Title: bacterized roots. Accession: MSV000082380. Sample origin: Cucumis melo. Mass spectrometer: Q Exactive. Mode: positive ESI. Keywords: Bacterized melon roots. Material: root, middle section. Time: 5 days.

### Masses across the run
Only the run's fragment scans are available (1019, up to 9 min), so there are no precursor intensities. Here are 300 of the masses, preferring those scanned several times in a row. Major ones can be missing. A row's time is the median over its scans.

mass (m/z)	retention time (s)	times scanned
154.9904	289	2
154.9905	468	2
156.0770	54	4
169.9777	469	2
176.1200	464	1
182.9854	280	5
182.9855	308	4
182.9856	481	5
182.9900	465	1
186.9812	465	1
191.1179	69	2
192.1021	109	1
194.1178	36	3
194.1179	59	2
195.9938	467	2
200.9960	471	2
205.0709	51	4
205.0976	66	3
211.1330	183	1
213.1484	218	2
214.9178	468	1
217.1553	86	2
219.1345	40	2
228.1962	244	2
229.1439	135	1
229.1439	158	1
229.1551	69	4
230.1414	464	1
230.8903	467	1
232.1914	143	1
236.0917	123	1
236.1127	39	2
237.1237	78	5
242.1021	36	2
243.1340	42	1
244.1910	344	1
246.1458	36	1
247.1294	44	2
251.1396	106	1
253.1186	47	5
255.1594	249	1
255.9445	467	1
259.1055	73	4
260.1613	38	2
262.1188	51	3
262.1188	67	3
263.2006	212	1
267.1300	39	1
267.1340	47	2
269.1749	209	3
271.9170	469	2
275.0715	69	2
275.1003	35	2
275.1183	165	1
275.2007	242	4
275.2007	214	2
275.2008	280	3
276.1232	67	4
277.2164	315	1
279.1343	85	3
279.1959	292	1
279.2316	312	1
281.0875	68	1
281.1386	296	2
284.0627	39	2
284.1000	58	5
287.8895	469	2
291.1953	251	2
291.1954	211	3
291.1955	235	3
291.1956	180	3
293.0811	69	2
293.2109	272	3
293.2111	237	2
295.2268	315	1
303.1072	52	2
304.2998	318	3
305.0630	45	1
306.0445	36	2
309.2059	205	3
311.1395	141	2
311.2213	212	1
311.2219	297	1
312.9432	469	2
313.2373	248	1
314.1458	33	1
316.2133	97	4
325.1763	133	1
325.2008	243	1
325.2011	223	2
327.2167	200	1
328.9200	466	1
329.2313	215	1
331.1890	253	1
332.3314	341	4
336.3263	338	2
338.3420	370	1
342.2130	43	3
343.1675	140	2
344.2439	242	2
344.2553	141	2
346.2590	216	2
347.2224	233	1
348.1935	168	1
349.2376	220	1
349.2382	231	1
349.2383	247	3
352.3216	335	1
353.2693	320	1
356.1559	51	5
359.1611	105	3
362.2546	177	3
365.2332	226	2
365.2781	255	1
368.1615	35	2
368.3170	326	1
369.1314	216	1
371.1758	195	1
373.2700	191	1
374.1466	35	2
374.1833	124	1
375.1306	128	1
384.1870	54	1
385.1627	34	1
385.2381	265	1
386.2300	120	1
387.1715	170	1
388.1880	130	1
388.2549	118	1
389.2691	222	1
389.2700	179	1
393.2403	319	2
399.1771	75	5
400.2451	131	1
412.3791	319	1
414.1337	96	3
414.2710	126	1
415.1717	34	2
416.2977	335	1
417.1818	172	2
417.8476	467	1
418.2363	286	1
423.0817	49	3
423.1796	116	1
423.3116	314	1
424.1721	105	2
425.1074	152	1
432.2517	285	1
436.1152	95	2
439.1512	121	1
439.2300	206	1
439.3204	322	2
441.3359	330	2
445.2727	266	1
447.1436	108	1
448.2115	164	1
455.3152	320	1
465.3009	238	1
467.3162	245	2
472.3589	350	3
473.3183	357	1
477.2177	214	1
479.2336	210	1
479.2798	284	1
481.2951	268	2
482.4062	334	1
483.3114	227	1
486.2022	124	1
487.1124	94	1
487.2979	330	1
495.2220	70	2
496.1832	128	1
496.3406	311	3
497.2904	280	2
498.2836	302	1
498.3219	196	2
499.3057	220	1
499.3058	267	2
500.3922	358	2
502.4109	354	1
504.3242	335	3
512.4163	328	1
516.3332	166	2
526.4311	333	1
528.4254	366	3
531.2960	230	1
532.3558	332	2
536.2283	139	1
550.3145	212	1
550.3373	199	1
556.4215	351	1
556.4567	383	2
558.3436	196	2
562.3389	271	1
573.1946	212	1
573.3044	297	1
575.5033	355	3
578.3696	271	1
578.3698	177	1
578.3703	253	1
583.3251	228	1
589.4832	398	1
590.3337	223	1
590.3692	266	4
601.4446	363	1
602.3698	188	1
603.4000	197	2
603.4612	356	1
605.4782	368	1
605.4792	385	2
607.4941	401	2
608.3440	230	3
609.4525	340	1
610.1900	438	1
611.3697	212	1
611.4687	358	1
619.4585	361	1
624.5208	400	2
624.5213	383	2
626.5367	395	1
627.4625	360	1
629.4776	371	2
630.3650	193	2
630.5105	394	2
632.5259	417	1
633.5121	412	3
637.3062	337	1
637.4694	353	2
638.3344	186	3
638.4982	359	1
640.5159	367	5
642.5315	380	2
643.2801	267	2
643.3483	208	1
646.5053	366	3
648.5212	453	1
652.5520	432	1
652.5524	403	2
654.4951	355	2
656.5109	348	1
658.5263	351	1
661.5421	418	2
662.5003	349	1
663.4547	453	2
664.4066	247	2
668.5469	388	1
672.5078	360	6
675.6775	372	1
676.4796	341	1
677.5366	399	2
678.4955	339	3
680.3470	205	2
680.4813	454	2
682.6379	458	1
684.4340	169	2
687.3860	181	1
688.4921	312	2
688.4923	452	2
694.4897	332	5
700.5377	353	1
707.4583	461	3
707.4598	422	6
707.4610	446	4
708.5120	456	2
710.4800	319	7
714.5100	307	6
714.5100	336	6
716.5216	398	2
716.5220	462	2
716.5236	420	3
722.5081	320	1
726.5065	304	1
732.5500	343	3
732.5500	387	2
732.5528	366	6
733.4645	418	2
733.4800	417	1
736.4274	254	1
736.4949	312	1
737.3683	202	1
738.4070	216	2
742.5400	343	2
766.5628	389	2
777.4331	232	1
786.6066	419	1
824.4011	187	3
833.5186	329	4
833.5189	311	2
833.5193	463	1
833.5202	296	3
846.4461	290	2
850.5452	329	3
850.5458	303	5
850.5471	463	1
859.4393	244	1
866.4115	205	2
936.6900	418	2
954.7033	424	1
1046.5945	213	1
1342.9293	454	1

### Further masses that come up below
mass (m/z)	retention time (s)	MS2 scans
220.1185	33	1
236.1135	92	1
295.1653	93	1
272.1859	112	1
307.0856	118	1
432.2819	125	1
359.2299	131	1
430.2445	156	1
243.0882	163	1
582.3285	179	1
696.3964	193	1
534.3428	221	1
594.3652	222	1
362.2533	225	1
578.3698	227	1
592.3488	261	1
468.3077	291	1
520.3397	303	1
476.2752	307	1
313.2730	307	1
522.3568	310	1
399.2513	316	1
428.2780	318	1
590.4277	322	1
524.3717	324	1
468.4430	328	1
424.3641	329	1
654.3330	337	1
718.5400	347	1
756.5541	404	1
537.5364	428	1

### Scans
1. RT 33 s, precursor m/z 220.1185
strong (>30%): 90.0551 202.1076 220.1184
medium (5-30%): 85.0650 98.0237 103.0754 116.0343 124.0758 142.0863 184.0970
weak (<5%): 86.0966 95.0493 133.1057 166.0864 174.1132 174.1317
pantothenic acid, C9H17NO5, [M+H]+, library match (level 2). SMILES C(C)(C)(CO)C(O)C(=O)NCCC(=O)O. (Organooxygen compounds).
Annotated peaks: m/z 220.1184 C9H18NO5+ (precursor) | m/z 202.1076 C9H16NO4+ loss of H2O | m/z 184.0970 C9H14NO3+ loss of 2 H2O | m/z 174.1132 C8H16NO3+ loss of CH2O2 | m/z 166.0864 C9H12NO2+ loss of 3 H2O | m/z 142.0863 C7H12NO2+ loss of C2H6O3 | m/z 124.0758 C7H10NO+ | m/z 116.0343 C4H6NO3+ (piece *C(=O)NCCC(=O)O) | m/z 103.0754 C5H11O2+ (piece *C(O)C(C)(C)CO) | m/z 98.0237 C4H4NO2+ | m/z 95.0493 C6H7O+ | m/z 90.0551 C3H8NO2+ | m/z 86.0966 C5H12N+ | m/z 85.0650 C5H9O+

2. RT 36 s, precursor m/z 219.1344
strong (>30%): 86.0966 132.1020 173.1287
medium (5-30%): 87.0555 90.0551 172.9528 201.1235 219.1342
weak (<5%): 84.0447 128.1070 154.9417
Level 3: C9H18N2O4 | [M+H]+ | Serylleucine or isomer | CC(C)CC(NC(=O)C(N)CO)C(=O)O.
Annotated peaks: m/z 219.1342 C9H19N2O4+ (precursor) | m/z 201.1235 C9H17N2O3+ loss of H2O | m/z 173.1287 C8H17N2O2+ loss of CH2O2 | m/z 132.1020 C6H14NO2+ loss of C3H5NO2 | m/z 87.0555 C3H7N2O+ | m/z 86.0966 C5H12N+

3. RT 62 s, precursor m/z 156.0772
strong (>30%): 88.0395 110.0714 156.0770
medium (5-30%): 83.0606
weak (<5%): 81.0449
Likely 3-(1-Pyrazolyl)-alanine, NC(Cn1cccn1)C(=O)O (C6H9N3O2, [M+H]+). Estimated probability 0.80.
Annotated peaks: m/z 156.0770 C6H10N3O2+ (precursor) | m/z 110.0714 C5H8N3+ loss of CH2O2 | m/z 88.0395 C3H6NO2+ loss of C3H4N2 | m/z 83.0606 C4H7N2+ (piece *Cn1cccn1) | m/z 81.0449 C4H5N2+ (piece *Cn1cccn1)
Structure candidates for C6H9N3O2 [M+H]+, most likely first: 3-(1-Pyrazolyl)-alanine, NC(Cn1cccn1)C(=O)O (0.80) | something else (0.20)

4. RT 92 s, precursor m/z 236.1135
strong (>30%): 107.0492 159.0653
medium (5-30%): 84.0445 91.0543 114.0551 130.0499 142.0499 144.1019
Likely triacetin, CC(=O)OCC(COC(C)=O)OC(C)=O (C9H14O6, [M+NH4]+). A better scan would help confirm this. Estimated probability 0.82.
Annotated peaks: m/z 159.0653 C7H11O4+ loss of C2H7NO2 | m/z 107.0492 C7H7O+ | m/z 91.0543 C7H7+
Structure candidates for C9H14O6 [M+NH4]+, most likely first: triacetin, CC(=O)OCC(COC(C)=O)OC(C)=O (0.82) | 1,1-diacetyloxypropan-2-yl acetate, CC(=O)OC(C)C(OC(C)=O)OC(C)=O (0.03) | something else (0.15)

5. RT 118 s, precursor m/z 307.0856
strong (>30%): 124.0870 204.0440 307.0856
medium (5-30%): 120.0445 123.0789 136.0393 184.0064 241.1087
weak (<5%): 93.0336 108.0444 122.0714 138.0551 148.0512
Likely Cc1cc(C)nc(NS(=O)(=O)c2ccc(NC=O)cc2)n1 (C13H14N4O3S, [M+H]+). Estimated probability 0.73.
Annotated peaks: m/z 307.0856 C13H15N4O3S+ (precursor) | m/z 241.1087 C13H13N4O+ loss of H2O2S | m/z 204.0440 C6H10N3O3S+ | m/z 184.0064 C7H6NO3S+ (piece *S(=O)(=O)c1ccc(NC=O)cc1) | m/z 148.0512 C7H6N3O+ | m/z 138.0551 C7H8NO2+ | m/z 136.0393 C7H6NO2+ | m/z 124.0870 C6H10N3+ (piece *Nc1nc(C)cc(C)n1) | m/z 123.0789 C6H9N3+• | m/z 122.0714 C6H8N3+ (piece *Nc1nc(C)cc(C)n1) | m/z 120.0445 C7H6NO+ (piece *c1ccc(NC=O)cc1) | m/z 108.0444 C6H6NO+ | m/z 93.0336 C6H5O+
Structure candidates for C13H14N4O3S [M+H]+, most likely first: Cc1cc(C)nc(NS(=O)(=O)c2ccc(NC=O)cc2)n1 (0.73) | something else (0.27)

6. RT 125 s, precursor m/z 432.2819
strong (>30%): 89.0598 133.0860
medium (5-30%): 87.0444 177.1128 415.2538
Likely Nonaethylene glycol, OCCOCCOCCOCCOCCOCCOCCOCCOCCO (C18H38O10, [M+NH4]+). Estimated probability 0.88. Class: Organooxygen compounds.
Annotated peaks: m/z 415.2538 C18H39O10+ loss of NH3 | m/z 177.1128 C8H17O4+ (piece *CCOCCOCCOCCO) | m/z 133.0860 C6H13O3+ (piece *CCOCCOCCO) | m/z 89.0598 C4H9O2+ (piece *CCOCCO) | m/z 87.0444 C4H7O2+
Structure candidates for C18H38O10 [M+NH4]+, most likely first: Nonaethylene glycol, OCCOCCOCCOCCOCCOCCOCCOCCOCCO (0.88) | something else (0.12)

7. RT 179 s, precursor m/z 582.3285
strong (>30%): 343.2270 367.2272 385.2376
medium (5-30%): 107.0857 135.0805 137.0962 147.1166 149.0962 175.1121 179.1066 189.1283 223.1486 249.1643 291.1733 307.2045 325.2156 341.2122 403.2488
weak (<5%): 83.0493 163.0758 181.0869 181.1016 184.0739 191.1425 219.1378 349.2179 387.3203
Tentatively CC(=O)C1C(O)CC2(C)C3CC=C4C(CC(OC5OC(CO)C(O)C(O)C5O)C(=O)C4(C)C)C3(C)C(=O)CC12C or a related isomer (C30H44O10, [M+NH4]+). Estimated probability 0.51. Class: Steroids and steroid derivatives.
Annotated peaks: m/z 403.2488 C24H35O5+ | m/z 385.2376 C24H33O4+ | m/z 343.2270 C22H31O3+ | m/z 341.2122 C22H29O3+ | m/z 325.2156 C22H29O2+ | m/z 307.2045 C22H27O+ | m/z 291.1733 C21H23O+ | m/z 249.1643 C19H21+ | m/z 223.1486 C17H19+ | m/z 191.1425 C13H19O+ | m/z 189.1283 C13H17O+ | m/z 179.1066 C11H15O2+ | m/z 175.1121 C12H15O+ | m/z 163.0758 C10H11O2+ | m/z 149.0962 C10H13O+ | m/z 147.1166 C11H15+ | m/z 137.0962 C9H13O+ | m/z 135.0805 C9H11O+ | m/z 107.0857 C8H11+ | m/z 83.0493 C5H7O+
Structure candidates for C30H44O10 [M+NH4]+, most likely first: CC(=O)C1C(O)CC2(C)C3CC=C4C(CC(OC5OC(CO)C(O)C(O)C5O)C(=O)C4(C)C)C3(C)C(=O)CC12C (0.39) | something else (0.61)

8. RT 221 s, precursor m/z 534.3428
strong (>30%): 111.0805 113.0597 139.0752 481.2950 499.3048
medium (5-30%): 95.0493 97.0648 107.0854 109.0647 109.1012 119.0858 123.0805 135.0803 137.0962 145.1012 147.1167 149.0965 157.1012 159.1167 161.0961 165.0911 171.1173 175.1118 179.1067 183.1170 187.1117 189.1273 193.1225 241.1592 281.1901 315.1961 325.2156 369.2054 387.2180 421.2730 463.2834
Tentatively Cucurbitacin D, CC(C)(O)C=CC(=O)C(C)(O)C1C(O)CC2(C)C3CC=C4C(CC(O)C(=O)C4(C)C)C3(C)C(=O)CC12C (C30H44O7, [M+NH4]+). Estimated probability 0.55. Class: Steroids and steroid derivatives.
Annotated peaks: m/z 499.3048 C30H43O6+ loss of H2O + NH3 | m/z 481.2950 C30H41O5+ loss of 2 H2O + NH3 | m/z 463.2834 C30H39O4+ | m/z 421.2730 C28H37O3+ | m/z 387.2180 C23H31O5+ | m/z 325.2156 C22H29O2+ | m/z 315.1961 C20H27O3+ | m/z 281.1901 C20H25O+ | m/z 241.1592 C17H21O+ | m/z 193.1225 C12H17O2+ | m/z 189.1273 C13H17O+ | m/z 187.1117 C13H15O+ | m/z 183.1170 C14H15+ | m/z 179.1067 C11H15O2+ | m/z 175.1118 C12H15O+ | m/z 171.1173 C13H15+ | m/z 165.0911 C10H13O2+ | m/z 161.0961 C11H13O+ | m/z 159.1167 C12H15+ | m/z 157.1012 C12H13+ | m/z 149.0965 C10H13O+ | m/z 147.1167 C11H15+ | m/z 145.1012 C11H13+ | m/z 139.0752 C8H11O2+ | m/z 137.0962 C9H13O+ | m/z 135.0803 C9H11O+ | m/z 123.0805 C8H11O+ | m/z 119.0858 C9H11+ | m/z 113.0597 C6H9O2+ | m/z 111.0805 C7H11O+ | m/z 109.1012 C8H13+ | m/z 109.0647 C7H9O+ | m/z 107.0854 C8H11+ | m/z 97.0648 C6H9O+ | m/z 95.0493 C6H7O+
Structure candidates for C30H44O7 [M+NH4]+, most likely first: Cucurbitacin D, CC(C)(O)C=CC(=O)C(C)(O)C1C(O)CC2(C)C3CC=C4C(CC(O)C(=O)C4(C)C)C3(C)C(=O)CC12C (0.55) | something else (0.45)

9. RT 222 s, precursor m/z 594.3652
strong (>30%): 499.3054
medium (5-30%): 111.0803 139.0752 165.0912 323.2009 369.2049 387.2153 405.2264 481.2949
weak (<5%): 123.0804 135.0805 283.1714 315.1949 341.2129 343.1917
Tentatively CC(=O)OC(C)(C)C=CC(=O)C(C)(O)C1C(O)CC2(C)C3C(O)C=C4C(CC(O)C(O)C4(C)C)C3(C)C(=O)CC12C or a related isomer (C32H48O9, [M+NH4]+). Estimated probability 0.51. Class: Steroids and steroid derivatives.
Annotated peaks: m/z 499.3054 C30H43O6+ | m/z 481.2949 C30H41O5+ | m/z 405.2264 C23H33O6+ | m/z 387.2153 C23H31O5+ | m/z 323.2009 C22H27O2+ | m/z 165.0912 C10H13O2+ | m/z 139.0752 C8H11O2+ | m/z 111.0803 C7H11O+
Structure candidates for C32H48O9 [M+NH4]+, most likely first: CC(=O)OC(C)(C)C=CC(=O)C(C)(O)C1C(O)CC2(C)C3C(O)C=C4C(CC(O)C(O)C4(C)C)C3(C)C(=O)CC12C (0.34) | CC(=O)OC1C(C(C)(O)C(=O)C=CC(C)(C)O)C2(C)CC(=O)C3(C)C4CC(O)C(O)C(C)(C)C4=CCC3C2(C)C1O (0.05) | CC(=O)OC(C)(C)C=CC(=O)C(C)(O)C1C(O)CC2(C)C3CC=C(C(C)C)C(CC(=O)CO)C3(CO)C(=O)CC12C (0.04) | CC(=O)OC1C(O)C(C(C)(O)C(=O)C=CC(C)(C)O)C2(C)CC(=O)C3(C)C4CC(O)C(O)C(C)(C)C4=CCC3C12C (0.04) | something else (0.53)

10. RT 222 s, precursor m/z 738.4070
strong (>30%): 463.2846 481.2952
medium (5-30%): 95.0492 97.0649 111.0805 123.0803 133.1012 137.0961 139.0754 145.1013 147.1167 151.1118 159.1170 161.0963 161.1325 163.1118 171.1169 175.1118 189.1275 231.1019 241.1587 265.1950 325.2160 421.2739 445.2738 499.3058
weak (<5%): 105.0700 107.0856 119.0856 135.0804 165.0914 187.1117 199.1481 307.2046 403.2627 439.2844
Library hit: Cucurbitacin B 2-O-beta-D-glucoside; C38H56O13; [M+NH4]+; CC(=O)OC(C)(C)C=CC(=O)C(C)(O)C1C(O)CC2(C)C3CC=C4C(CC(OC5OC(CO)C(O)C(O)C5O)C(=O)C4(C)C)C3(C)C(=O)CC12C. A positional isomer or stereoisomer could give the same spectrum.
Annotated peaks: m/z 481.2952 C30H41O5+ | m/z 421.2739 C28H37O3+ | m/z 403.2627 C28H35O2+ | m/z 325.2160 C22H29O2+ | m/z 307.2046 C22H27O+ | m/z 265.1950 C20H25+ | m/z 241.1587 C17H21O+ | m/z 231.1019 C14H15O3+ | m/z 199.1481 C15H19+ | m/z 189.1275 C13H17O+ | m/z 187.1117 C13H15O+ | m/z 175.1118 C12H15O+ | m/z 171.1169 C13H15+ | m/z 165.0914 C10H13O2+ | m/z 163.1118 C11H15O+ | m/z 161.1325 C12H17+ | m/z 161.0963 C11H13O+ | m/z 159.1170 C12H15+ | m/z 151.1118 C10H15O+ | m/z 147.1167 C11H15+ | m/z 145.1013 C11H13+ | m/z 139.0754 C8H11O2+ | m/z 137.0961 C9H13O+ | m/z 135.0804 C9H11O+ | m/z 133.1012 C10H13+ | m/z 123.0803 C8H11O+ | m/z 119.0856 C9H11+ | m/z 111.0805 C7H11O+ | m/z 107.0856 C8H11+ | m/z 97.0649 C6H9O+ | m/z 95.0492 C6H7O+

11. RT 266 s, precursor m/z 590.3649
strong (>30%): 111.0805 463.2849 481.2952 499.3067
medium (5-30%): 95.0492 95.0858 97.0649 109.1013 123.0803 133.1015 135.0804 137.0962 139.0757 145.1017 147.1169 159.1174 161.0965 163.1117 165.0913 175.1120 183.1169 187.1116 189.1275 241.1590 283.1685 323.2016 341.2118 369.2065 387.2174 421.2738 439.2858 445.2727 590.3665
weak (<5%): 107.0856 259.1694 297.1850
Tentatively CCC(=O)OC(C)(C)C=CC(=O)C(C)(O)C1C(O)CC2(C)C3CC=C4C(CC(O)C(=O)C4(C)C)C3(C)C(=O)CC12C (C33H48O8, [M+NH4]+). Estimated probability 0.62. Class: Steroids and steroid derivatives.
Annotated peaks: m/z 590.3665 C33H52NO8+ (precursor) | m/z 499.3067 C30H43O6+ loss of C3H9NO2 | m/z 481.2952 C30H41O5+ | m/z 463.2849 C30H39O4+ | m/z 445.2727 C30H37O3+ | m/z 439.2858 C28H39O4+ | m/z 387.2174 C23H31O5+ | m/z 369.2065 C23H29O4+ | m/z 341.2118 C22H29O3+ | m/z 323.2016 C22H27O2+ | m/z 283.1685 C19H23O2+ | m/z 241.1590 C17H21O+ | m/z 189.1275 C13H17O+ | m/z 187.1116 C13H15O+ | m/z 183.1169 C14H15+ | m/z 175.1120 C12H15O+ | m/z 165.0913 C10H13O2+ | m/z 163.1117 C11H15O+ | m/z 161.0965 C11H13O+ | m/z 159.1174 C12H15+ | m/z 147.1169 C11H15+ | m/z 145.1017 C11H13+ | m/z 139.0757 C8H11O2+ | m/z 137.0962 C9H13O+ | m/z 135.0804 C9H11O+ | m/z 133.1015 C10H13+ | m/z 123.0803 C8H11O+ | m/z 111.0805 C7H11O+ | m/z 109.1013 C8H13+ | m/z 107.0856 C8H11+ | m/z 97.0649 C6H9O+ | m/z 95.0858 C7H11+ | m/z 95.0492 C6H7O+
Structure candidates for C33H48O8 [M+NH4]+, most likely first: CCC(=O)OC(C)(C)C=CC(=O)C(C)(O)C1C(O)CC2(C)C3CC=C4C(CC(O)C(=O)C4(C)C)C3(C)C(=O)CC12C (0.62) | something else (0.38)

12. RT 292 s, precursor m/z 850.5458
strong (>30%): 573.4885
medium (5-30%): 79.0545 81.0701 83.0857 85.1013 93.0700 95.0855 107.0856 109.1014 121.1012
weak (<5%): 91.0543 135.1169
PI 34:3, C43H77O13P, [M+NH4]+; phosphatidylinositol by its class-specific fragments.
Annotated peaks: m/z 573.4885 C37H65O4+ | m/z 135.1169 C10H15+ | m/z 109.1014 C8H13+ | m/z 107.0856 C8H11+ | m/z 95.0855 C7H11+ | m/z 93.0700 C7H9+ | m/z 91.0543 C7H7+ | m/z 85.1013 C6H13+ | m/z 83.0857 C6H11+ | m/z 81.0701 C6H9+ | m/z 79.0545 C6H7+

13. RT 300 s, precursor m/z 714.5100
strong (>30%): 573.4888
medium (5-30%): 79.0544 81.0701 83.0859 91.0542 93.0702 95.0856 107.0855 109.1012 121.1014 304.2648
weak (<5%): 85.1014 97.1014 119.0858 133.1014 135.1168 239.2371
phosphatidylethanolamine; PE 34:3; C39H72NO8P; [M+H]+.
Annotated peaks: m/z 573.4888 C37H65O4+ | m/z 304.2648 C20H34NO+ | m/z 135.1168 C10H15+ | m/z 109.1012 C8H13+ | m/z 107.0855 C8H11+ | m/z 95.0856 C7H11+ | m/z 93.0702 C7H9+ | m/z 91.0542 C7H7+ | m/z 85.1014 C6H13+ | m/z 83.0859 C6H11+ | m/z 81.0701 C6H9+ | m/z 79.0544 C6H7+

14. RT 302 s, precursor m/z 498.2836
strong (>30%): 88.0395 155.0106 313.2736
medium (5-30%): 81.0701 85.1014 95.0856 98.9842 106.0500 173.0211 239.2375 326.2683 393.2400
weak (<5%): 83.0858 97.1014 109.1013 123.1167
Tentatively the lipid LPS 16:0 (C22H44NO9P, [M+H]+). Estimated probability 0.55.
Annotated peaks: m/z 393.2400 C19H38O6P+ | m/z 326.2683 C19H36NO3+ | m/z 313.2736 C19H37O3+ | m/z 239.2375 C16H31O+ | m/z 173.0211 C3H10O6P+ | m/z 155.0106 C3H8O5P+ | m/z 109.1013 C8H13+ | m/z 106.0500 C3H8NO3+ | m/z 98.9842 H4O4P+ | m/z 95.0856 C7H11+ | m/z 88.0395 C3H6NO2+ | m/z 85.1014 C6H13+ | m/z 81.0701 C6H9+

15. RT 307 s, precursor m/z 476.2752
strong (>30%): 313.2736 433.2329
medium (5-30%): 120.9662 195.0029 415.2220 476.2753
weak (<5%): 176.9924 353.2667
[M+Na]+ of LPE 16:0, C21H44NO7P; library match, given at the level the spectrum supports. Compound class: lysophosphatidylethanolamine.
Annotated peaks: m/z 476.2753 C21H44NNaO7P+ (precursor) | m/z 433.2329 C19H39NaO7P+ loss of C2H5N | m/z 415.2220 C19H37NaO6P+ loss of C2H7NO | m/z 353.2667 C19H38NaO4+ | m/z 313.2736 C19H37O3+ | m/z 195.0029 C3H9NaO6P+ | m/z 176.9924 C3H7NaO5P+

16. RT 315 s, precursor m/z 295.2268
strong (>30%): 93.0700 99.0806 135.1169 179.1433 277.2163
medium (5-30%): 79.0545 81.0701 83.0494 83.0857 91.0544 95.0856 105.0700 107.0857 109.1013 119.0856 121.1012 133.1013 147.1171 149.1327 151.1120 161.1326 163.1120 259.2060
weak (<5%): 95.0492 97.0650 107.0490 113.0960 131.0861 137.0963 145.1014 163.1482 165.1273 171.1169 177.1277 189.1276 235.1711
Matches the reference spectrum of FA 18:3;O: C18H30O3, ion [M+H]+. Class: fatty acid.
Annotated peaks: m/z 277.2163 C18H29O2+ loss of H2O | m/z 259.2060 C18H27O+ loss of 2 H2O | m/z 179.1433 C12H19O+ | m/z 177.1277 C12H17O+ | m/z 165.1273 C11H17O+ | m/z 163.1482 C12H19+ | m/z 163.1120 C11H15O+ | m/z 161.1326 C12H17+ | m/z 151.1120 C10H15O+ | m/z 149.1327 C11H17+ | m/z 147.1171 C11H15+ | m/z 145.1014 C11H13+ | m/z 137.0963 C9H13O+ | m/z 135.1169 C10H15+ | m/z 133.1013 C10H13+ | m/z 131.0861 C10H11+ | m/z 119.0856 C9H11+ | m/z 109.1013 C8H13+ | m/z 107.0857 C8H11+ | m/z 105.0700 C8H9+ | m/z 99.0806 C6H11O+ | m/z 97.0650 C6H9O+ | m/z 95.0856 C7H11+ | m/z 93.0700 C7H9+ | m/z 91.0544 C7H7+ | m/z 83.0857 C6H11+ | m/z 81.0701 C6H9+ | m/z 79.0545 C6H7+

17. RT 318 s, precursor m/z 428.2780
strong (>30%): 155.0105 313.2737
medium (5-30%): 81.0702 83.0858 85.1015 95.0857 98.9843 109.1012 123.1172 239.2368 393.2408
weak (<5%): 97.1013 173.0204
Probably LPA 16:0, C19H39O7P, as [M+NH4]+. Estimated probability 0.79.
Annotated peaks: m/z 393.2408 C19H38O6P+ loss of H2O + NH3 | m/z 239.2368 C16H31O+ | m/z 155.0105 C3H8O5P+ | m/z 123.1172 C9H15+ | m/z 109.1012 C8H13+ | m/z 98.9843 H4O4P+ | m/z 97.1013 C7H13+ | m/z 95.0857 C7H11+ | m/z 85.1015 C6H13+ | m/z 83.0858 C6H11+ | m/z 81.0702 C6H9+

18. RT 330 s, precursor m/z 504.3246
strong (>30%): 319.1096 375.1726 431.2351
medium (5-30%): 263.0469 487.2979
Tentatively CC(C)(C)c1cc2c(c(C(C)(C)C)c1)OP(=O)(O)Oc1c(cc(C(C)(C)C)cc1C(C)(C)C)C2 (C29H43O4P, [M+NH4]+). Estimated probability 0.63.
Annotated peaks: m/z 487.2979 C29H44O4P+ loss of NH3 | m/z 431.2351 C25H36O4P+ loss of C4H11N | m/z 375.1726 C21H28O4P+ | m/z 319.1096 C17H20O4P+ | m/z 263.0469 C13H12O4P+
Structure candidates for C29H43O4P [M+NH4]+, most likely first: CC(C)(C)c1cc2c(c(C(C)(C)C)c1)OP(=O)(O)Oc1c(cc(C(C)(C)C)cc1C(C)(C)C)C2 (0.63) | something else (0.37)

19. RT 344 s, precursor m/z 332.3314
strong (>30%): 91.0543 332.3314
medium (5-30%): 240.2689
[M]+ of C23H42N: Benzyl-dimethyl-tetradecylammonium, CCCCCCCCCCCCCC[N+](C)(C)Cc1ccccc1, or an isomer much like it. Estimated probability 0.97. Class: Benzene and substituted derivatives.
Annotated peaks: m/z 332.3314 C23H42N+ (precursor) | m/z 240.2689 C16H34N+ loss of C7H8 | m/z 91.0543 C7H7+

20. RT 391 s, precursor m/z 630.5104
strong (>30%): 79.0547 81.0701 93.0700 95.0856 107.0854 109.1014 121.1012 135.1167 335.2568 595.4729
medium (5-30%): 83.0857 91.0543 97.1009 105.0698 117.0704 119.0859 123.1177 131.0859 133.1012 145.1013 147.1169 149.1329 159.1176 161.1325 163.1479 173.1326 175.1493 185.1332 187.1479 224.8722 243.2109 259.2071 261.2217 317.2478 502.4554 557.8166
DG 18:3_18:3, C39H64O5, [M+NH4]+; diacylglycerol by its class-specific fragments. Double-bond positions are not determined.
Annotated peaks: m/z 595.4729 C39H63O4+ loss of H2O + NH3 | m/z 335.2568 C21H35O3+ | m/z 317.2478 C21H33O2+ | m/z 261.2217 C18H29O+ | m/z 259.2071 C18H27O+ | m/z 243.2109 C18H27+ | m/z 187.1479 C14H19+ | m/z 185.1332 C14H17+ | m/z 173.1326 C13H17+ | m/z 163.1479 C12H19+ | m/z 161.1325 C12H17+ | m/z 159.1176 C12H15+ | m/z 149.1329 C11H17+ | m/z 147.1169 C11H15+ | m/z 145.1013 C11H13+ | m/z 135.1167 C10H15+ | m/z 133.1012 C10H13+ | m/z 131.0859 C10H11+ | m/z 123.1177 C9H15+ | m/z 119.0859 C9H11+ | m/z 117.0704 C9H9+ | m/z 109.1014 C8H13+ | m/z 107.0854 C8H11+ | m/z 105.0698 C8H9+ | m/z 97.1009 C7H13+ | m/z 95.0856 C7H11+ | m/z 93.0700 C7H9+ | m/z 91.0543 C7H7+ | m/z 83.0857 C6H11+ | m/z 81.0701 C6H9+ | m/z 79.0547 C6H7+

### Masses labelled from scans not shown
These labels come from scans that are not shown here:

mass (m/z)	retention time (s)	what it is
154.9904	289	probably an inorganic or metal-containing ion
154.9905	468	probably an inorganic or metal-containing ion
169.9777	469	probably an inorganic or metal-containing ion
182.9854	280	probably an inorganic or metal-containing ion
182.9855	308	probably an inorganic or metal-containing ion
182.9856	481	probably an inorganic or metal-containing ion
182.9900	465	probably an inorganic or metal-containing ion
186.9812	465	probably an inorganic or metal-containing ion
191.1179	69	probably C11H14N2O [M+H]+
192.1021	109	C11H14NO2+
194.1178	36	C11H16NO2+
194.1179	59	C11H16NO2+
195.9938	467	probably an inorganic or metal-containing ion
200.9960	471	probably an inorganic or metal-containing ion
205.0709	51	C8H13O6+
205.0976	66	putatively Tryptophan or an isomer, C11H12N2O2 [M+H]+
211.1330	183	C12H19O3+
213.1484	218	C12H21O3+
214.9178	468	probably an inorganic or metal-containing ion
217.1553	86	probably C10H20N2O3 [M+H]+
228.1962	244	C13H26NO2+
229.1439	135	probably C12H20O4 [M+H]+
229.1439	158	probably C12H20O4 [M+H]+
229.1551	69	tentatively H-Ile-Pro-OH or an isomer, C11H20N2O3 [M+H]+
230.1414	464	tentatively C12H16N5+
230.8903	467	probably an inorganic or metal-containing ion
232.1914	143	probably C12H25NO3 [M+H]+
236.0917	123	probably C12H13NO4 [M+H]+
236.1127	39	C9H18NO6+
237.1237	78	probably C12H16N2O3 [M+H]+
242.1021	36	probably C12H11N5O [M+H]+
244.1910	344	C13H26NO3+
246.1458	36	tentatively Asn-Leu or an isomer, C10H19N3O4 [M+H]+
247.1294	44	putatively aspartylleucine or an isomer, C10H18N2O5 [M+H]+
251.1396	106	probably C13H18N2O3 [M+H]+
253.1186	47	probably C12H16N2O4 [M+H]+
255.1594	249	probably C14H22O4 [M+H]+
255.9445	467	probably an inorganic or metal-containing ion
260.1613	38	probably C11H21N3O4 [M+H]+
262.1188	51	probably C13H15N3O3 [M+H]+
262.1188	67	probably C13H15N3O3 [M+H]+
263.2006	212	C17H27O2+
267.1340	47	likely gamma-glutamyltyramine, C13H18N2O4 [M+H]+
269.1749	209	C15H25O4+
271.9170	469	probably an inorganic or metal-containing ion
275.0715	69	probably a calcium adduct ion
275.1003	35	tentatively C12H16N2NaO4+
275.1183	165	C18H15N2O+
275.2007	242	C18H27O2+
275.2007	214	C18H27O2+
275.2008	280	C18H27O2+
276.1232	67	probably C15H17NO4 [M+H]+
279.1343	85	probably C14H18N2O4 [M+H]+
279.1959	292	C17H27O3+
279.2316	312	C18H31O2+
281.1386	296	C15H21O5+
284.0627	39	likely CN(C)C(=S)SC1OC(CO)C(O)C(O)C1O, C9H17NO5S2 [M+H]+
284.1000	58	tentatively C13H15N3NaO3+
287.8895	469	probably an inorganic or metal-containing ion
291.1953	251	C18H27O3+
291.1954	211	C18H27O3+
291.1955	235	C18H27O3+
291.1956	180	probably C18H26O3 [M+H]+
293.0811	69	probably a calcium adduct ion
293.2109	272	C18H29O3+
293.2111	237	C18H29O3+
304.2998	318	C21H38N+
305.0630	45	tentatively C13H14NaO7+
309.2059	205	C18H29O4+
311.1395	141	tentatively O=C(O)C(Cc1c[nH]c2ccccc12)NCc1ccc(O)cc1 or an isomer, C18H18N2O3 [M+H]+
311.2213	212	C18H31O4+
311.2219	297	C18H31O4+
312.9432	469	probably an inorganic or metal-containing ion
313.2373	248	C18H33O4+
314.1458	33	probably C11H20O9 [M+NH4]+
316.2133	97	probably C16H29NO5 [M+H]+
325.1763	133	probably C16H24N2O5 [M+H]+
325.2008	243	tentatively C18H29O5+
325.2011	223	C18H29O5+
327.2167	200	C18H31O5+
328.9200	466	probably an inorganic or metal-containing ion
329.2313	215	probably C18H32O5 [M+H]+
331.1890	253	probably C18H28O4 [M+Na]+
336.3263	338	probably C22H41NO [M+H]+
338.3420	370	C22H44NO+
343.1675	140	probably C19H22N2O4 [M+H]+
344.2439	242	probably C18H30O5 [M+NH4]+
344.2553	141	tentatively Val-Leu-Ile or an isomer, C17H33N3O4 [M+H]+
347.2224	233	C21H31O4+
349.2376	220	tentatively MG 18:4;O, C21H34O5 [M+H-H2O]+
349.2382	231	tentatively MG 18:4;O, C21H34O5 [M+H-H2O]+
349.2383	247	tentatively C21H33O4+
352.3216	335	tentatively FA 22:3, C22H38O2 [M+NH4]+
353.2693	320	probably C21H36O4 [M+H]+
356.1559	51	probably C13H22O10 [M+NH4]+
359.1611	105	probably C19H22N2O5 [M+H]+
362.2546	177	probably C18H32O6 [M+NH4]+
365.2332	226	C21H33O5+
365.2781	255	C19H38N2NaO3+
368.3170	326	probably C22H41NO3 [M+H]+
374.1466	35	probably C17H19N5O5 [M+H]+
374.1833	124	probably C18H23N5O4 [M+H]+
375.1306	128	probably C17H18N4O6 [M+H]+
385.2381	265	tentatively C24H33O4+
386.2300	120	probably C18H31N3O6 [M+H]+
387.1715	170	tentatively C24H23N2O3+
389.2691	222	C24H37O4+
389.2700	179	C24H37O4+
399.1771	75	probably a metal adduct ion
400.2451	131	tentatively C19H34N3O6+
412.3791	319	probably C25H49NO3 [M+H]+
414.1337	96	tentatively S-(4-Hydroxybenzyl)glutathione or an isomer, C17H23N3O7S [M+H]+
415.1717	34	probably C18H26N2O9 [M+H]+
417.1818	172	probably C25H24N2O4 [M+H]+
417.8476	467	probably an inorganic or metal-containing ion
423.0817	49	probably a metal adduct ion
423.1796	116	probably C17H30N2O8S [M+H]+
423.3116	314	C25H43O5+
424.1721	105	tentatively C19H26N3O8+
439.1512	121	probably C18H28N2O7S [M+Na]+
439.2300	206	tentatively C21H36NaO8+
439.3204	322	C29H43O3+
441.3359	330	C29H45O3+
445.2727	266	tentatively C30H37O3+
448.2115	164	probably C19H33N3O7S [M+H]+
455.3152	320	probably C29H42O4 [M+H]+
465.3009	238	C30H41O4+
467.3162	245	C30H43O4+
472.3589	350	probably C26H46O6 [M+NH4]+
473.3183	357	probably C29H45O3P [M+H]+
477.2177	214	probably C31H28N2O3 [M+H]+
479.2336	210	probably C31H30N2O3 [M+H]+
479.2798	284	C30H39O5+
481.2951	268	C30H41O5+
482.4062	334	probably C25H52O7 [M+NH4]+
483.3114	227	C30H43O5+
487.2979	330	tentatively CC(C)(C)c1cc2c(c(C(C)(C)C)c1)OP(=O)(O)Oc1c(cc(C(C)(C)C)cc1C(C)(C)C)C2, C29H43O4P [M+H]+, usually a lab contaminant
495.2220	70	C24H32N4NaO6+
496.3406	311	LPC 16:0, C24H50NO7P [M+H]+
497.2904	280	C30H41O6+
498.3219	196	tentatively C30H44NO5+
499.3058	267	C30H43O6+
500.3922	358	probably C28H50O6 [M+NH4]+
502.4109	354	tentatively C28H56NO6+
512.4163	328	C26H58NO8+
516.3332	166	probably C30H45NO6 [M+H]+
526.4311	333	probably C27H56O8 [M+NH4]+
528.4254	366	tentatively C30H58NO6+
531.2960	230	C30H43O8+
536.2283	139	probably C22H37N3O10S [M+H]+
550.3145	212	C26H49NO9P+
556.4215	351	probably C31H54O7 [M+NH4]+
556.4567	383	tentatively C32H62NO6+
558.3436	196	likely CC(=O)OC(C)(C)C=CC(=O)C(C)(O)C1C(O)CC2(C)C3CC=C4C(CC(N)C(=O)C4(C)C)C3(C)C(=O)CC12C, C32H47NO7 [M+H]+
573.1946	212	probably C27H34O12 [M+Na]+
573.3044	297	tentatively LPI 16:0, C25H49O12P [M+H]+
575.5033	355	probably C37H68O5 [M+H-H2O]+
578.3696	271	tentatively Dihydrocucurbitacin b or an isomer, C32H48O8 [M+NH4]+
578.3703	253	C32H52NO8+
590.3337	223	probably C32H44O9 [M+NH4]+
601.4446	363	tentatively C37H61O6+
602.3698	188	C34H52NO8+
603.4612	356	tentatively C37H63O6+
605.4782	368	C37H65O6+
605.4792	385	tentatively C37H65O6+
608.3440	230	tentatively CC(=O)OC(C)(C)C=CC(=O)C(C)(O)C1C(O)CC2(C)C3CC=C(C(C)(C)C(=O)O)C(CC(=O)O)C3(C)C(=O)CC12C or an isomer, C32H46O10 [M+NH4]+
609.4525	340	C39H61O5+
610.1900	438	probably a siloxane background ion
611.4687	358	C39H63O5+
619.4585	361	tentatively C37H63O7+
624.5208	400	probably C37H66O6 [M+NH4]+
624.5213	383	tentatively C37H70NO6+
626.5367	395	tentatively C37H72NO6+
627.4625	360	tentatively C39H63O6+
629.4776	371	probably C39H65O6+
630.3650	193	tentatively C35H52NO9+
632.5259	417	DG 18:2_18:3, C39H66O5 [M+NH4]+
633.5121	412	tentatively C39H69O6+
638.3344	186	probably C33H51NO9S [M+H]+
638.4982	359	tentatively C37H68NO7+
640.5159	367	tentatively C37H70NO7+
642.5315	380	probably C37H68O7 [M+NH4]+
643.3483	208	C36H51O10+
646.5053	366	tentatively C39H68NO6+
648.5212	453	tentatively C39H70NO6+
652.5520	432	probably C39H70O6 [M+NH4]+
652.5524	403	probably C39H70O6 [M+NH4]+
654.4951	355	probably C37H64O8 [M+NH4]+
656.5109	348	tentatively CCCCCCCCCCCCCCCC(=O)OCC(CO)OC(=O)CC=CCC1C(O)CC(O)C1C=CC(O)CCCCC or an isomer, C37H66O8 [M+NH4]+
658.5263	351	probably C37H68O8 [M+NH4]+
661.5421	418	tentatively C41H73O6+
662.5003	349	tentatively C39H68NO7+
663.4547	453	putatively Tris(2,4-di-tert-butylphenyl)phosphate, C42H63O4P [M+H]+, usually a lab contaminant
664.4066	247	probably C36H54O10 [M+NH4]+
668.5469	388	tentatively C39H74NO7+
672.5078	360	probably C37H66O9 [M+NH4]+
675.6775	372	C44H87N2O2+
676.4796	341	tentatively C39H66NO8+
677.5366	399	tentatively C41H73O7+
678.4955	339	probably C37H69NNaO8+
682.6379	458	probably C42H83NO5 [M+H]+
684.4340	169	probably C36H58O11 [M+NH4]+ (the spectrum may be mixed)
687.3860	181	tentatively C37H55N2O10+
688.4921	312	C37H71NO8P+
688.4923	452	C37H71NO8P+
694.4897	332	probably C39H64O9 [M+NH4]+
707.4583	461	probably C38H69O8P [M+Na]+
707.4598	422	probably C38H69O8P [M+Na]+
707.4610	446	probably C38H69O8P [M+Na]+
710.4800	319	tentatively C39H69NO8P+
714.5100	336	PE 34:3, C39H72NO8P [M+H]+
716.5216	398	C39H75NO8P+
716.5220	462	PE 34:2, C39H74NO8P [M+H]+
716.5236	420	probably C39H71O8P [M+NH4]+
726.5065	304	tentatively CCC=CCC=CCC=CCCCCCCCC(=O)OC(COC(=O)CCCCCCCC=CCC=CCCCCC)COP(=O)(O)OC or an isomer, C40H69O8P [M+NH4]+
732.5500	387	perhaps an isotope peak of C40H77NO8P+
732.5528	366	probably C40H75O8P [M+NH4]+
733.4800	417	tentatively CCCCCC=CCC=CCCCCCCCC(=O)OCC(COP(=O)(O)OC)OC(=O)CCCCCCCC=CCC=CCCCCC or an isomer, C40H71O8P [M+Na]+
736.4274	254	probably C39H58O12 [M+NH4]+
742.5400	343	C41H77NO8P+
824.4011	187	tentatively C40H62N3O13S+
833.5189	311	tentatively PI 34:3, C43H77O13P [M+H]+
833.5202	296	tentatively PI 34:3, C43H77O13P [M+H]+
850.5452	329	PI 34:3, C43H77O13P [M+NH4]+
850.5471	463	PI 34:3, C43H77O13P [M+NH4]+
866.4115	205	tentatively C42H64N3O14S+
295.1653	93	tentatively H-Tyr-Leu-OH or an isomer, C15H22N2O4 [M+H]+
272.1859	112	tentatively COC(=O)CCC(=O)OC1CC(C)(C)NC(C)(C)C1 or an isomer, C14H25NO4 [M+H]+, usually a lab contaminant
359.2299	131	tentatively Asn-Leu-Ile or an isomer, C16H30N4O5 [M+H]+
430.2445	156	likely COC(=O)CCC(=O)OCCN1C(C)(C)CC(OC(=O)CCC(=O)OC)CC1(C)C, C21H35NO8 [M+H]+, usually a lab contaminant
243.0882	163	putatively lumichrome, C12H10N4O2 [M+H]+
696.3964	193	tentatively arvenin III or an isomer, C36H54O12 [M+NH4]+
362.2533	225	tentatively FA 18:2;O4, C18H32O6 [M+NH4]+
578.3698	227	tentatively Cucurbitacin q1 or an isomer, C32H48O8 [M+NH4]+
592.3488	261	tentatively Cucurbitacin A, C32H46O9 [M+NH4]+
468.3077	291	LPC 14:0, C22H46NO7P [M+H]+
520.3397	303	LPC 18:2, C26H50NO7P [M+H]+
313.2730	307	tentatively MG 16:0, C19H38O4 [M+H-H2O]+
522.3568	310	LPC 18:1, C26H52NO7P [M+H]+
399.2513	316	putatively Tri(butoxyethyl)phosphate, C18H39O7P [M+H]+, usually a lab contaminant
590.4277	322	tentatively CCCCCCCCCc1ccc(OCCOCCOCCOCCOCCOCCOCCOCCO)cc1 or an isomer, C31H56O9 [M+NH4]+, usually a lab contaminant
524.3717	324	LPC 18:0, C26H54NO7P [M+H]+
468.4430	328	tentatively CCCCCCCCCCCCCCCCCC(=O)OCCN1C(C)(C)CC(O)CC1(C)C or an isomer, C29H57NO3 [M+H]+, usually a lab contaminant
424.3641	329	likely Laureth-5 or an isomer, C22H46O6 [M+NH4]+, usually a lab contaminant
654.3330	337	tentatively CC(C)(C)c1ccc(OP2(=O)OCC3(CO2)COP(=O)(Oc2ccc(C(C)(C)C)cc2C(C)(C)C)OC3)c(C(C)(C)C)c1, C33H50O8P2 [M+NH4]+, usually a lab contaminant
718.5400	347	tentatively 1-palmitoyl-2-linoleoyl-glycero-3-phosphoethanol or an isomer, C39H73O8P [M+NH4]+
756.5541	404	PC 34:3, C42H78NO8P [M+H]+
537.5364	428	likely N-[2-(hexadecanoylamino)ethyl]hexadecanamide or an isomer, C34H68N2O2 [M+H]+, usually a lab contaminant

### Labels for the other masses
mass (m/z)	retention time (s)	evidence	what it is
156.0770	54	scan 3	likely 3-(1-Pyrazolyl)-alanine, C6H9N3O2 [M+H]+
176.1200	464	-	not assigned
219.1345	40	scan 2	tentatively Serylleucine or an isomer, C9H18N2O4 [M+H]+
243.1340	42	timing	probably [M+H-NH3]+ of the molecule that gives 260.1613 (C11H21N3O4)
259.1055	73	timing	probably [M+Na]+ of the molecule that gives 237.1237 (C12H16N2O3)
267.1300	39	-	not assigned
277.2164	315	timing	probably [M+H-H2O]+ of the molecule that gives 295.2268 (putatively FA 18:3;O)
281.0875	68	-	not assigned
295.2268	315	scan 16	putatively FA 18:3;O, C18H30O3 [M+H]+
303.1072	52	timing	probably [M+H-2H2O]+ of the molecule that gives 356.1559 (C13H22O10)
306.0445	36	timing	probably [M+Na]+ of the molecule that gives 284.0627 (likely CN(C)C(=S)SC1OC(CO)C(O)C(O)C1O)
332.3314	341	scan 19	Benzyl-dimethyl-tetradecylammonium or an isomer, C23H42N [M]+, usually a lab contaminant
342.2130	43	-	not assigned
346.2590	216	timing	probably [M+NH4]+ of the molecule that gives 329.2313 (C18H32O5)
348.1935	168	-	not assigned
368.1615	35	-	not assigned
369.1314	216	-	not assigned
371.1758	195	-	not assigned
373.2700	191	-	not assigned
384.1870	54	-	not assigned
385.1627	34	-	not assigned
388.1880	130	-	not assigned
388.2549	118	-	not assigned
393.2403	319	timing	probably [M+H-H2O]+ of the molecule that gives 428.2780 (likely LPA 16:0)
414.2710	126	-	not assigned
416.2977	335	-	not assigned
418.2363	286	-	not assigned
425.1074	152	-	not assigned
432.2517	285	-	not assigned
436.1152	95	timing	probably [M+Na]+ of the molecule that gives 414.1337 (tentatively S-(4-Hydroxybenzyl)glutathione or an isomer)
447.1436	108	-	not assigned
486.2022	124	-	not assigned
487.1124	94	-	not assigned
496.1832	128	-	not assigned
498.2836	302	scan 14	tentatively LPS 16:0, C22H44NO9P [M+H]+
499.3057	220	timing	probably [M+H-H2O]+ of the molecule that gives 534.3428 (tentatively Cucurbitacin D)
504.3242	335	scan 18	tentatively CC(C)(C)c1cc2c(c(C(C)(C)C)c1)OP(=O)(O)Oc1c(cc(C(C)(C)C)cc1C(C)(C)C)C2, C29H43O4P [M+NH4]+, usually a lab contaminant
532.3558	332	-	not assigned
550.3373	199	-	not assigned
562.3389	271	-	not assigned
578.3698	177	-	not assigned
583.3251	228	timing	probably [M+Na]+ of the molecule that gives 578.3698 (tentatively Cucurbitacin q1 or an isomer)
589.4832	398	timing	probably [M+H-H2O]+ of the molecule that gives 624.5208 (C37H66O6)
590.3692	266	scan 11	tentatively CCC(=O)OC(C)(C)C=CC(=O)C(C)(O)C1C(O)CC2(C)C3CC=C4C(CC(O)C(=O)C4(C)C)C3(C)C(=O)CC12C, C33H48O8 [M+NH4]+
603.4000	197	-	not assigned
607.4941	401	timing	probably [M+H]+ of the molecule that gives 624.5208 (C37H66O6)
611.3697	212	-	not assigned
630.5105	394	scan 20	DG 18:3_18:3, C39H64O5 [M+NH4]+
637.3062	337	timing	probably [M+H]+ of the molecule that gives 654.3330 (C33H50O8P2), usually a lab contaminant
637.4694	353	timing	probably [M+H]+ of the molecule that gives 654.4951 (C37H64O8)
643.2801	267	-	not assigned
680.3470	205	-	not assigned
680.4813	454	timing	probably [M+NH4]+ of the molecule that gives 663.4547 (putatively Tris(2,4-di-tert-butylphenyl)phosphate), usually a lab contaminant
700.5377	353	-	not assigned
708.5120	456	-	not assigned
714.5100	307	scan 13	PE 34:3, C39H72NO8P [M+H]+
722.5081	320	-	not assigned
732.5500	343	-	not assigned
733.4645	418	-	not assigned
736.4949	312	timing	probably [M+Na]+ of the molecule that gives 714.5100 (PE 34:3)
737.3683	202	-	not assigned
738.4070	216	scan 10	putatively Cucurbitacin B 2-O-beta-D-glucoside or an isomer, C38H56O13 [M+NH4]+
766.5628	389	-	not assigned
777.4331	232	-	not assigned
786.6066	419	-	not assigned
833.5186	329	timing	probably [M+H]+ of the molecule that gives 850.5452 (PI 34:3)
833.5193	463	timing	probably [M+H]+ of the molecule that gives 850.5471 (PI 34:3)
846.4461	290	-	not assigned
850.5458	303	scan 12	PI 34:3, C43H77O13P [M+NH4]+
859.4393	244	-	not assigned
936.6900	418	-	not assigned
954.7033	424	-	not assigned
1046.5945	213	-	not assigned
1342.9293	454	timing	probably [2M+NH4]+ of the molecule that gives 663.4547 (putatively Tris(2,4-di-tert-butylphenyl)phosphate), usually a lab contaminant
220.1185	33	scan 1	putatively pantothenic acid, C9H17NO5 [M+H]+
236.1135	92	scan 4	likely triacetin, C9H14O6 [M+NH4]+
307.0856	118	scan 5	likely Cc1cc(C)nc(NS(=O)(=O)c2ccc(NC=O)cc2)n1, C13H14N4O3S [M+H]+
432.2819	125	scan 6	likely Nonaethylene glycol, C18H38O10 [M+NH4]+, usually a lab contaminant
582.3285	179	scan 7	tentatively CC(=O)C1C(O)CC2(C)C3CC=C4C(CC(OC5OC(CO)C(O)C(O)C5O)C(=O)C4(C)C)C3(C)C(=O)CC12C or an isomer, C30H44O10 [M+NH4]+
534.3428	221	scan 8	tentatively Cucurbitacin D, C30H44O7 [M+NH4]+
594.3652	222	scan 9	tentatively CC(=O)OC(C)(C)C=CC(=O)C(C)(O)C1C(O)CC2(C)C3C(O)C=C4C(CC(O)C(O)C4(C)C)C3(C)C(=O)CC12C or an isomer, C32H48O9 [M+NH4]+
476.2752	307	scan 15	putatively LPE 16:0, C21H44NO7P [M+Na]+
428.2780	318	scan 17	likely LPA 16:0, C19H39O7P [M+NH4]+

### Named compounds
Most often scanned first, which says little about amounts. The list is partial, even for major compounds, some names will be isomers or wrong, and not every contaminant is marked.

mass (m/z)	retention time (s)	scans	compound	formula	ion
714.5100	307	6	PE 34:3	C39H72NO8P	[M+H]+
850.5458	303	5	PI 34:3	C43H77O13P	[M+NH4]+
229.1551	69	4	tentatively H-Ile-Pro-OH or an isomer	C11H20N2O3	[M+H]+
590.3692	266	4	tentatively CCC(=O)OC(C)(C)C=CC(=O)C(C)(O)C1C(O)CC2(C)C3CC=C4C(CC(O)C(=O)C4(C)C)C3(C)C(=O)CC12C	C33H48O8	[M+NH4]+
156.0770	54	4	likely 3-(1-Pyrazolyl)-alanine	C6H9N3O2	[M+H]+
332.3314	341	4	Benzyl-dimethyl-tetradecylammonium or an isomer, usually a lab contaminant	C23H42N	[M]+
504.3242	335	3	tentatively CC(C)(C)c1cc2c(c(C(C)(C)C)c1)OP(=O)(O)Oc1c(cc(C(C)(C)C)cc1C(C)(C)C)C2, usually a lab contaminant	C29H43O4P	[M+NH4]+
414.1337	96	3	tentatively S-(4-Hydroxybenzyl)glutathione or an isomer	C17H23N3O7S	[M+H]+
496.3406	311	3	LPC 16:0	C24H50NO7P	[M+H]+
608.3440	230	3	tentatively CC(=O)OC(C)(C)C=CC(=O)C(C)(O)C1C(O)CC2(C)C3CC=C(C(C)(C)C(=O)O)C(CC(=O)O)C3(C)C(=O)CC12C or an isomer	C32H46O10	[M+NH4]+
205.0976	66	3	putatively Tryptophan or an isomer	C11H12N2O2	[M+H]+
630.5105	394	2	DG 18:3_18:3	C39H64O5	[M+NH4]+
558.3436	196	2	likely CC(=O)OC(C)(C)C=CC(=O)C(C)(O)C1C(O)CC2(C)C3CC=C4C(CC(N)C(=O)C4(C)C)C3(C)C(=O)CC12C	C32H47NO7	[M+H]+
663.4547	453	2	putatively Tris(2,4-di-tert-butylphenyl)phosphate, usually a lab contaminant	C42H63O4P	[M+H]+
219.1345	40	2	tentatively Serylleucine or an isomer	C9H18N2O4	[M+H]+
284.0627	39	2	likely CN(C)C(=S)SC1OC(CO)C(O)C(O)C1O	C9H17NO5S2	[M+H]+
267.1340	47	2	likely gamma-glutamyltyramine	C13H18N2O4	[M+H]+
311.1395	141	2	tentatively O=C(O)C(Cc1c[nH]c2ccccc12)NCc1ccc(O)cc1 or an isomer	C18H18N2O3	[M+H]+
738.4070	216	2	putatively Cucurbitacin B 2-O-beta-D-glucoside or an isomer	C38H56O13	[M+NH4]+
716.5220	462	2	PE 34:2	C39H74NO8P	[M+H]+
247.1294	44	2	putatively aspartylleucine or an isomer	C10H18N2O5	[M+H]+
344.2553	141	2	tentatively Val-Leu-Ile or an isomer	C17H33N3O4	[M+H]+
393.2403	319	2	likely LPA 16:0	C19H39O7P	probably [M+H-H2O]+
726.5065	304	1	tentatively CCC=CCC=CCC=CCCCCCCCC(=O)OC(COC(=O)CCCCCCCC=CCC=CCCCCC)COP(=O)(O)OC or an isomer	C40H69O8P	[M+NH4]+
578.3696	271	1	tentatively Dihydrocucurbitacin b or an isomer	C32H48O8	[M+NH4]+
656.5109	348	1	tentatively CCCCCCCCCCCCCCCC(=O)OCC(CO)OC(=O)CC=CCC1C(O)CC(O)C1C=CC(O)CCCCC or an isomer	C37H66O8	[M+NH4]+
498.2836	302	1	tentatively LPS 16:0	C22H44NO9P	[M+H]+
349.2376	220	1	tentatively MG 18:4;O	C21H34O5	[M+H-H2O]+
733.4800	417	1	tentatively CCCCCC=CCC=CCCCCCCCC(=O)OCC(COP(=O)(O)OC)OC(=O)CCCCCCCC=CCC=CCCCCC or an isomer	C40H71O8P	[M+Na]+
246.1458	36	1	tentatively Asn-Leu or an isomer	C10H19N3O4	[M+H]+
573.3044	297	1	tentatively LPI 16:0	C25H49O12P	[M+H]+
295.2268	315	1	putatively FA 18:3;O	C18H30O3	[M+H]+
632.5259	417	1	DG 18:2_18:3	C39H66O5	[M+NH4]+
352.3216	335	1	tentatively FA 22:3	C22H38O2	[M+NH4]+
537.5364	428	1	likely N-[2-(hexadecanoylamino)ethyl]hexadecanamide or an isomer, usually a lab contaminant	C34H68N2O2	[M+H]+
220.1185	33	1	putatively pantothenic acid	C9H17NO5	[M+H]+
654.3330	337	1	tentatively CC(C)(C)c1ccc(OP2(=O)OCC3(CO2)COP(=O)(Oc2ccc(C(C)(C)C)cc2C(C)(C)C)OC3)c(C(C)(C)C)c1, usually a lab contaminant	C33H50O8P2	[M+NH4]+
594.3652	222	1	tentatively CC(=O)OC(C)(C)C=CC(=O)C(C)(O)C1C(O)CC2(C)C3C(O)C=C4C(CC(O)C(O)C4(C)C)C3(C)C(=O)CC12C or an isomer	C32H48O9	[M+NH4]+
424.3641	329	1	likely Laureth-5 or an isomer, usually a lab contaminant	C22H46O6	[M+NH4]+
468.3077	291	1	LPC 14:0	C22H46NO7P	[M+H]+
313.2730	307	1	tentatively MG 16:0	C19H38O4	[M+H-H2O]+
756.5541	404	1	PC 34:3	C42H78NO8P	[M+H]+
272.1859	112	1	tentatively COC(=O)CCC(=O)OC1CC(C)(C)NC(C)(C)C1 or an isomer, usually a lab contaminant	C14H25NO4	[M+H]+
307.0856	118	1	likely Cc1cc(C)nc(NS(=O)(=O)c2ccc(NC=O)cc2)n1	C13H14N4O3S	[M+H]+
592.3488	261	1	tentatively Cucurbitacin A	C32H46O9	[M+NH4]+
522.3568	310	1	LPC 18:1	C26H52NO7P	[M+H]+
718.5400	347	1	tentatively 1-palmitoyl-2-linoleoyl-glycero-3-phosphoethanol or an isomer	C39H73O8P	[M+NH4]+
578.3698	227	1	tentatively Cucurbitacin q1 or an isomer	C32H48O8	[M+NH4]+
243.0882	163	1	putatively lumichrome	C12H10N4O2	[M+H]+
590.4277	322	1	tentatively CCCCCCCCCc1ccc(OCCOCCOCCOCCOCCOCCOCCOCCO)cc1 or an isomer, usually a lab contaminant	C31H56O9	[M+NH4]+
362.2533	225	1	tentatively FA 18:2;O4	C18H32O6	[M+NH4]+
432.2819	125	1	likely Nonaethylene glycol, usually a lab contaminant	C18H38O10	[M+NH4]+
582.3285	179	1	tentatively CC(=O)C1C(O)CC2(C)C3CC=C4C(CC(OC5OC(CO)C(O)C(O)C5O)C(=O)C4(C)C)C3(C)C(=O)CC12C or an isomer	C30H44O10	[M+NH4]+
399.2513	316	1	putatively Tri(butoxyethyl)phosphate, usually a lab contaminant	C18H39O7P	[M+H]+
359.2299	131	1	tentatively Asn-Leu-Ile or an isomer	C16H30N4O5	[M+H]+
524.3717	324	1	LPC 18:0	C26H54NO7P	[M+H]+
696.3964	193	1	tentatively arvenin III or an isomer	C36H54O12	[M+NH4]+
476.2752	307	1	putatively LPE 16:0	C21H44NO7P	[M+Na]+
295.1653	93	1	tentatively H-Tyr-Leu-OH or an isomer	C15H22N2O4	[M+H]+
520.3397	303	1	LPC 18:2	C26H50NO7P	[M+H]+
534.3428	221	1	tentatively Cucurbitacin D	C30H44O7	[M+NH4]+
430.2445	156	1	likely COC(=O)CCC(=O)OCCN1C(C)(C)CC(OC(=O)CCC(=O)OC)CC1(C)C, usually a lab contaminant	C21H35NO8	[M+H]+
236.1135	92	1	likely triacetin	C9H14O6	[M+NH4]+
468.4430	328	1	tentatively CCCCCCCCCCCCCCCCCC(=O)OCCN1C(C)(C)CC(O)CC1(C)C or an isomer, usually a lab contaminant	C29H57NO3	[M+H]+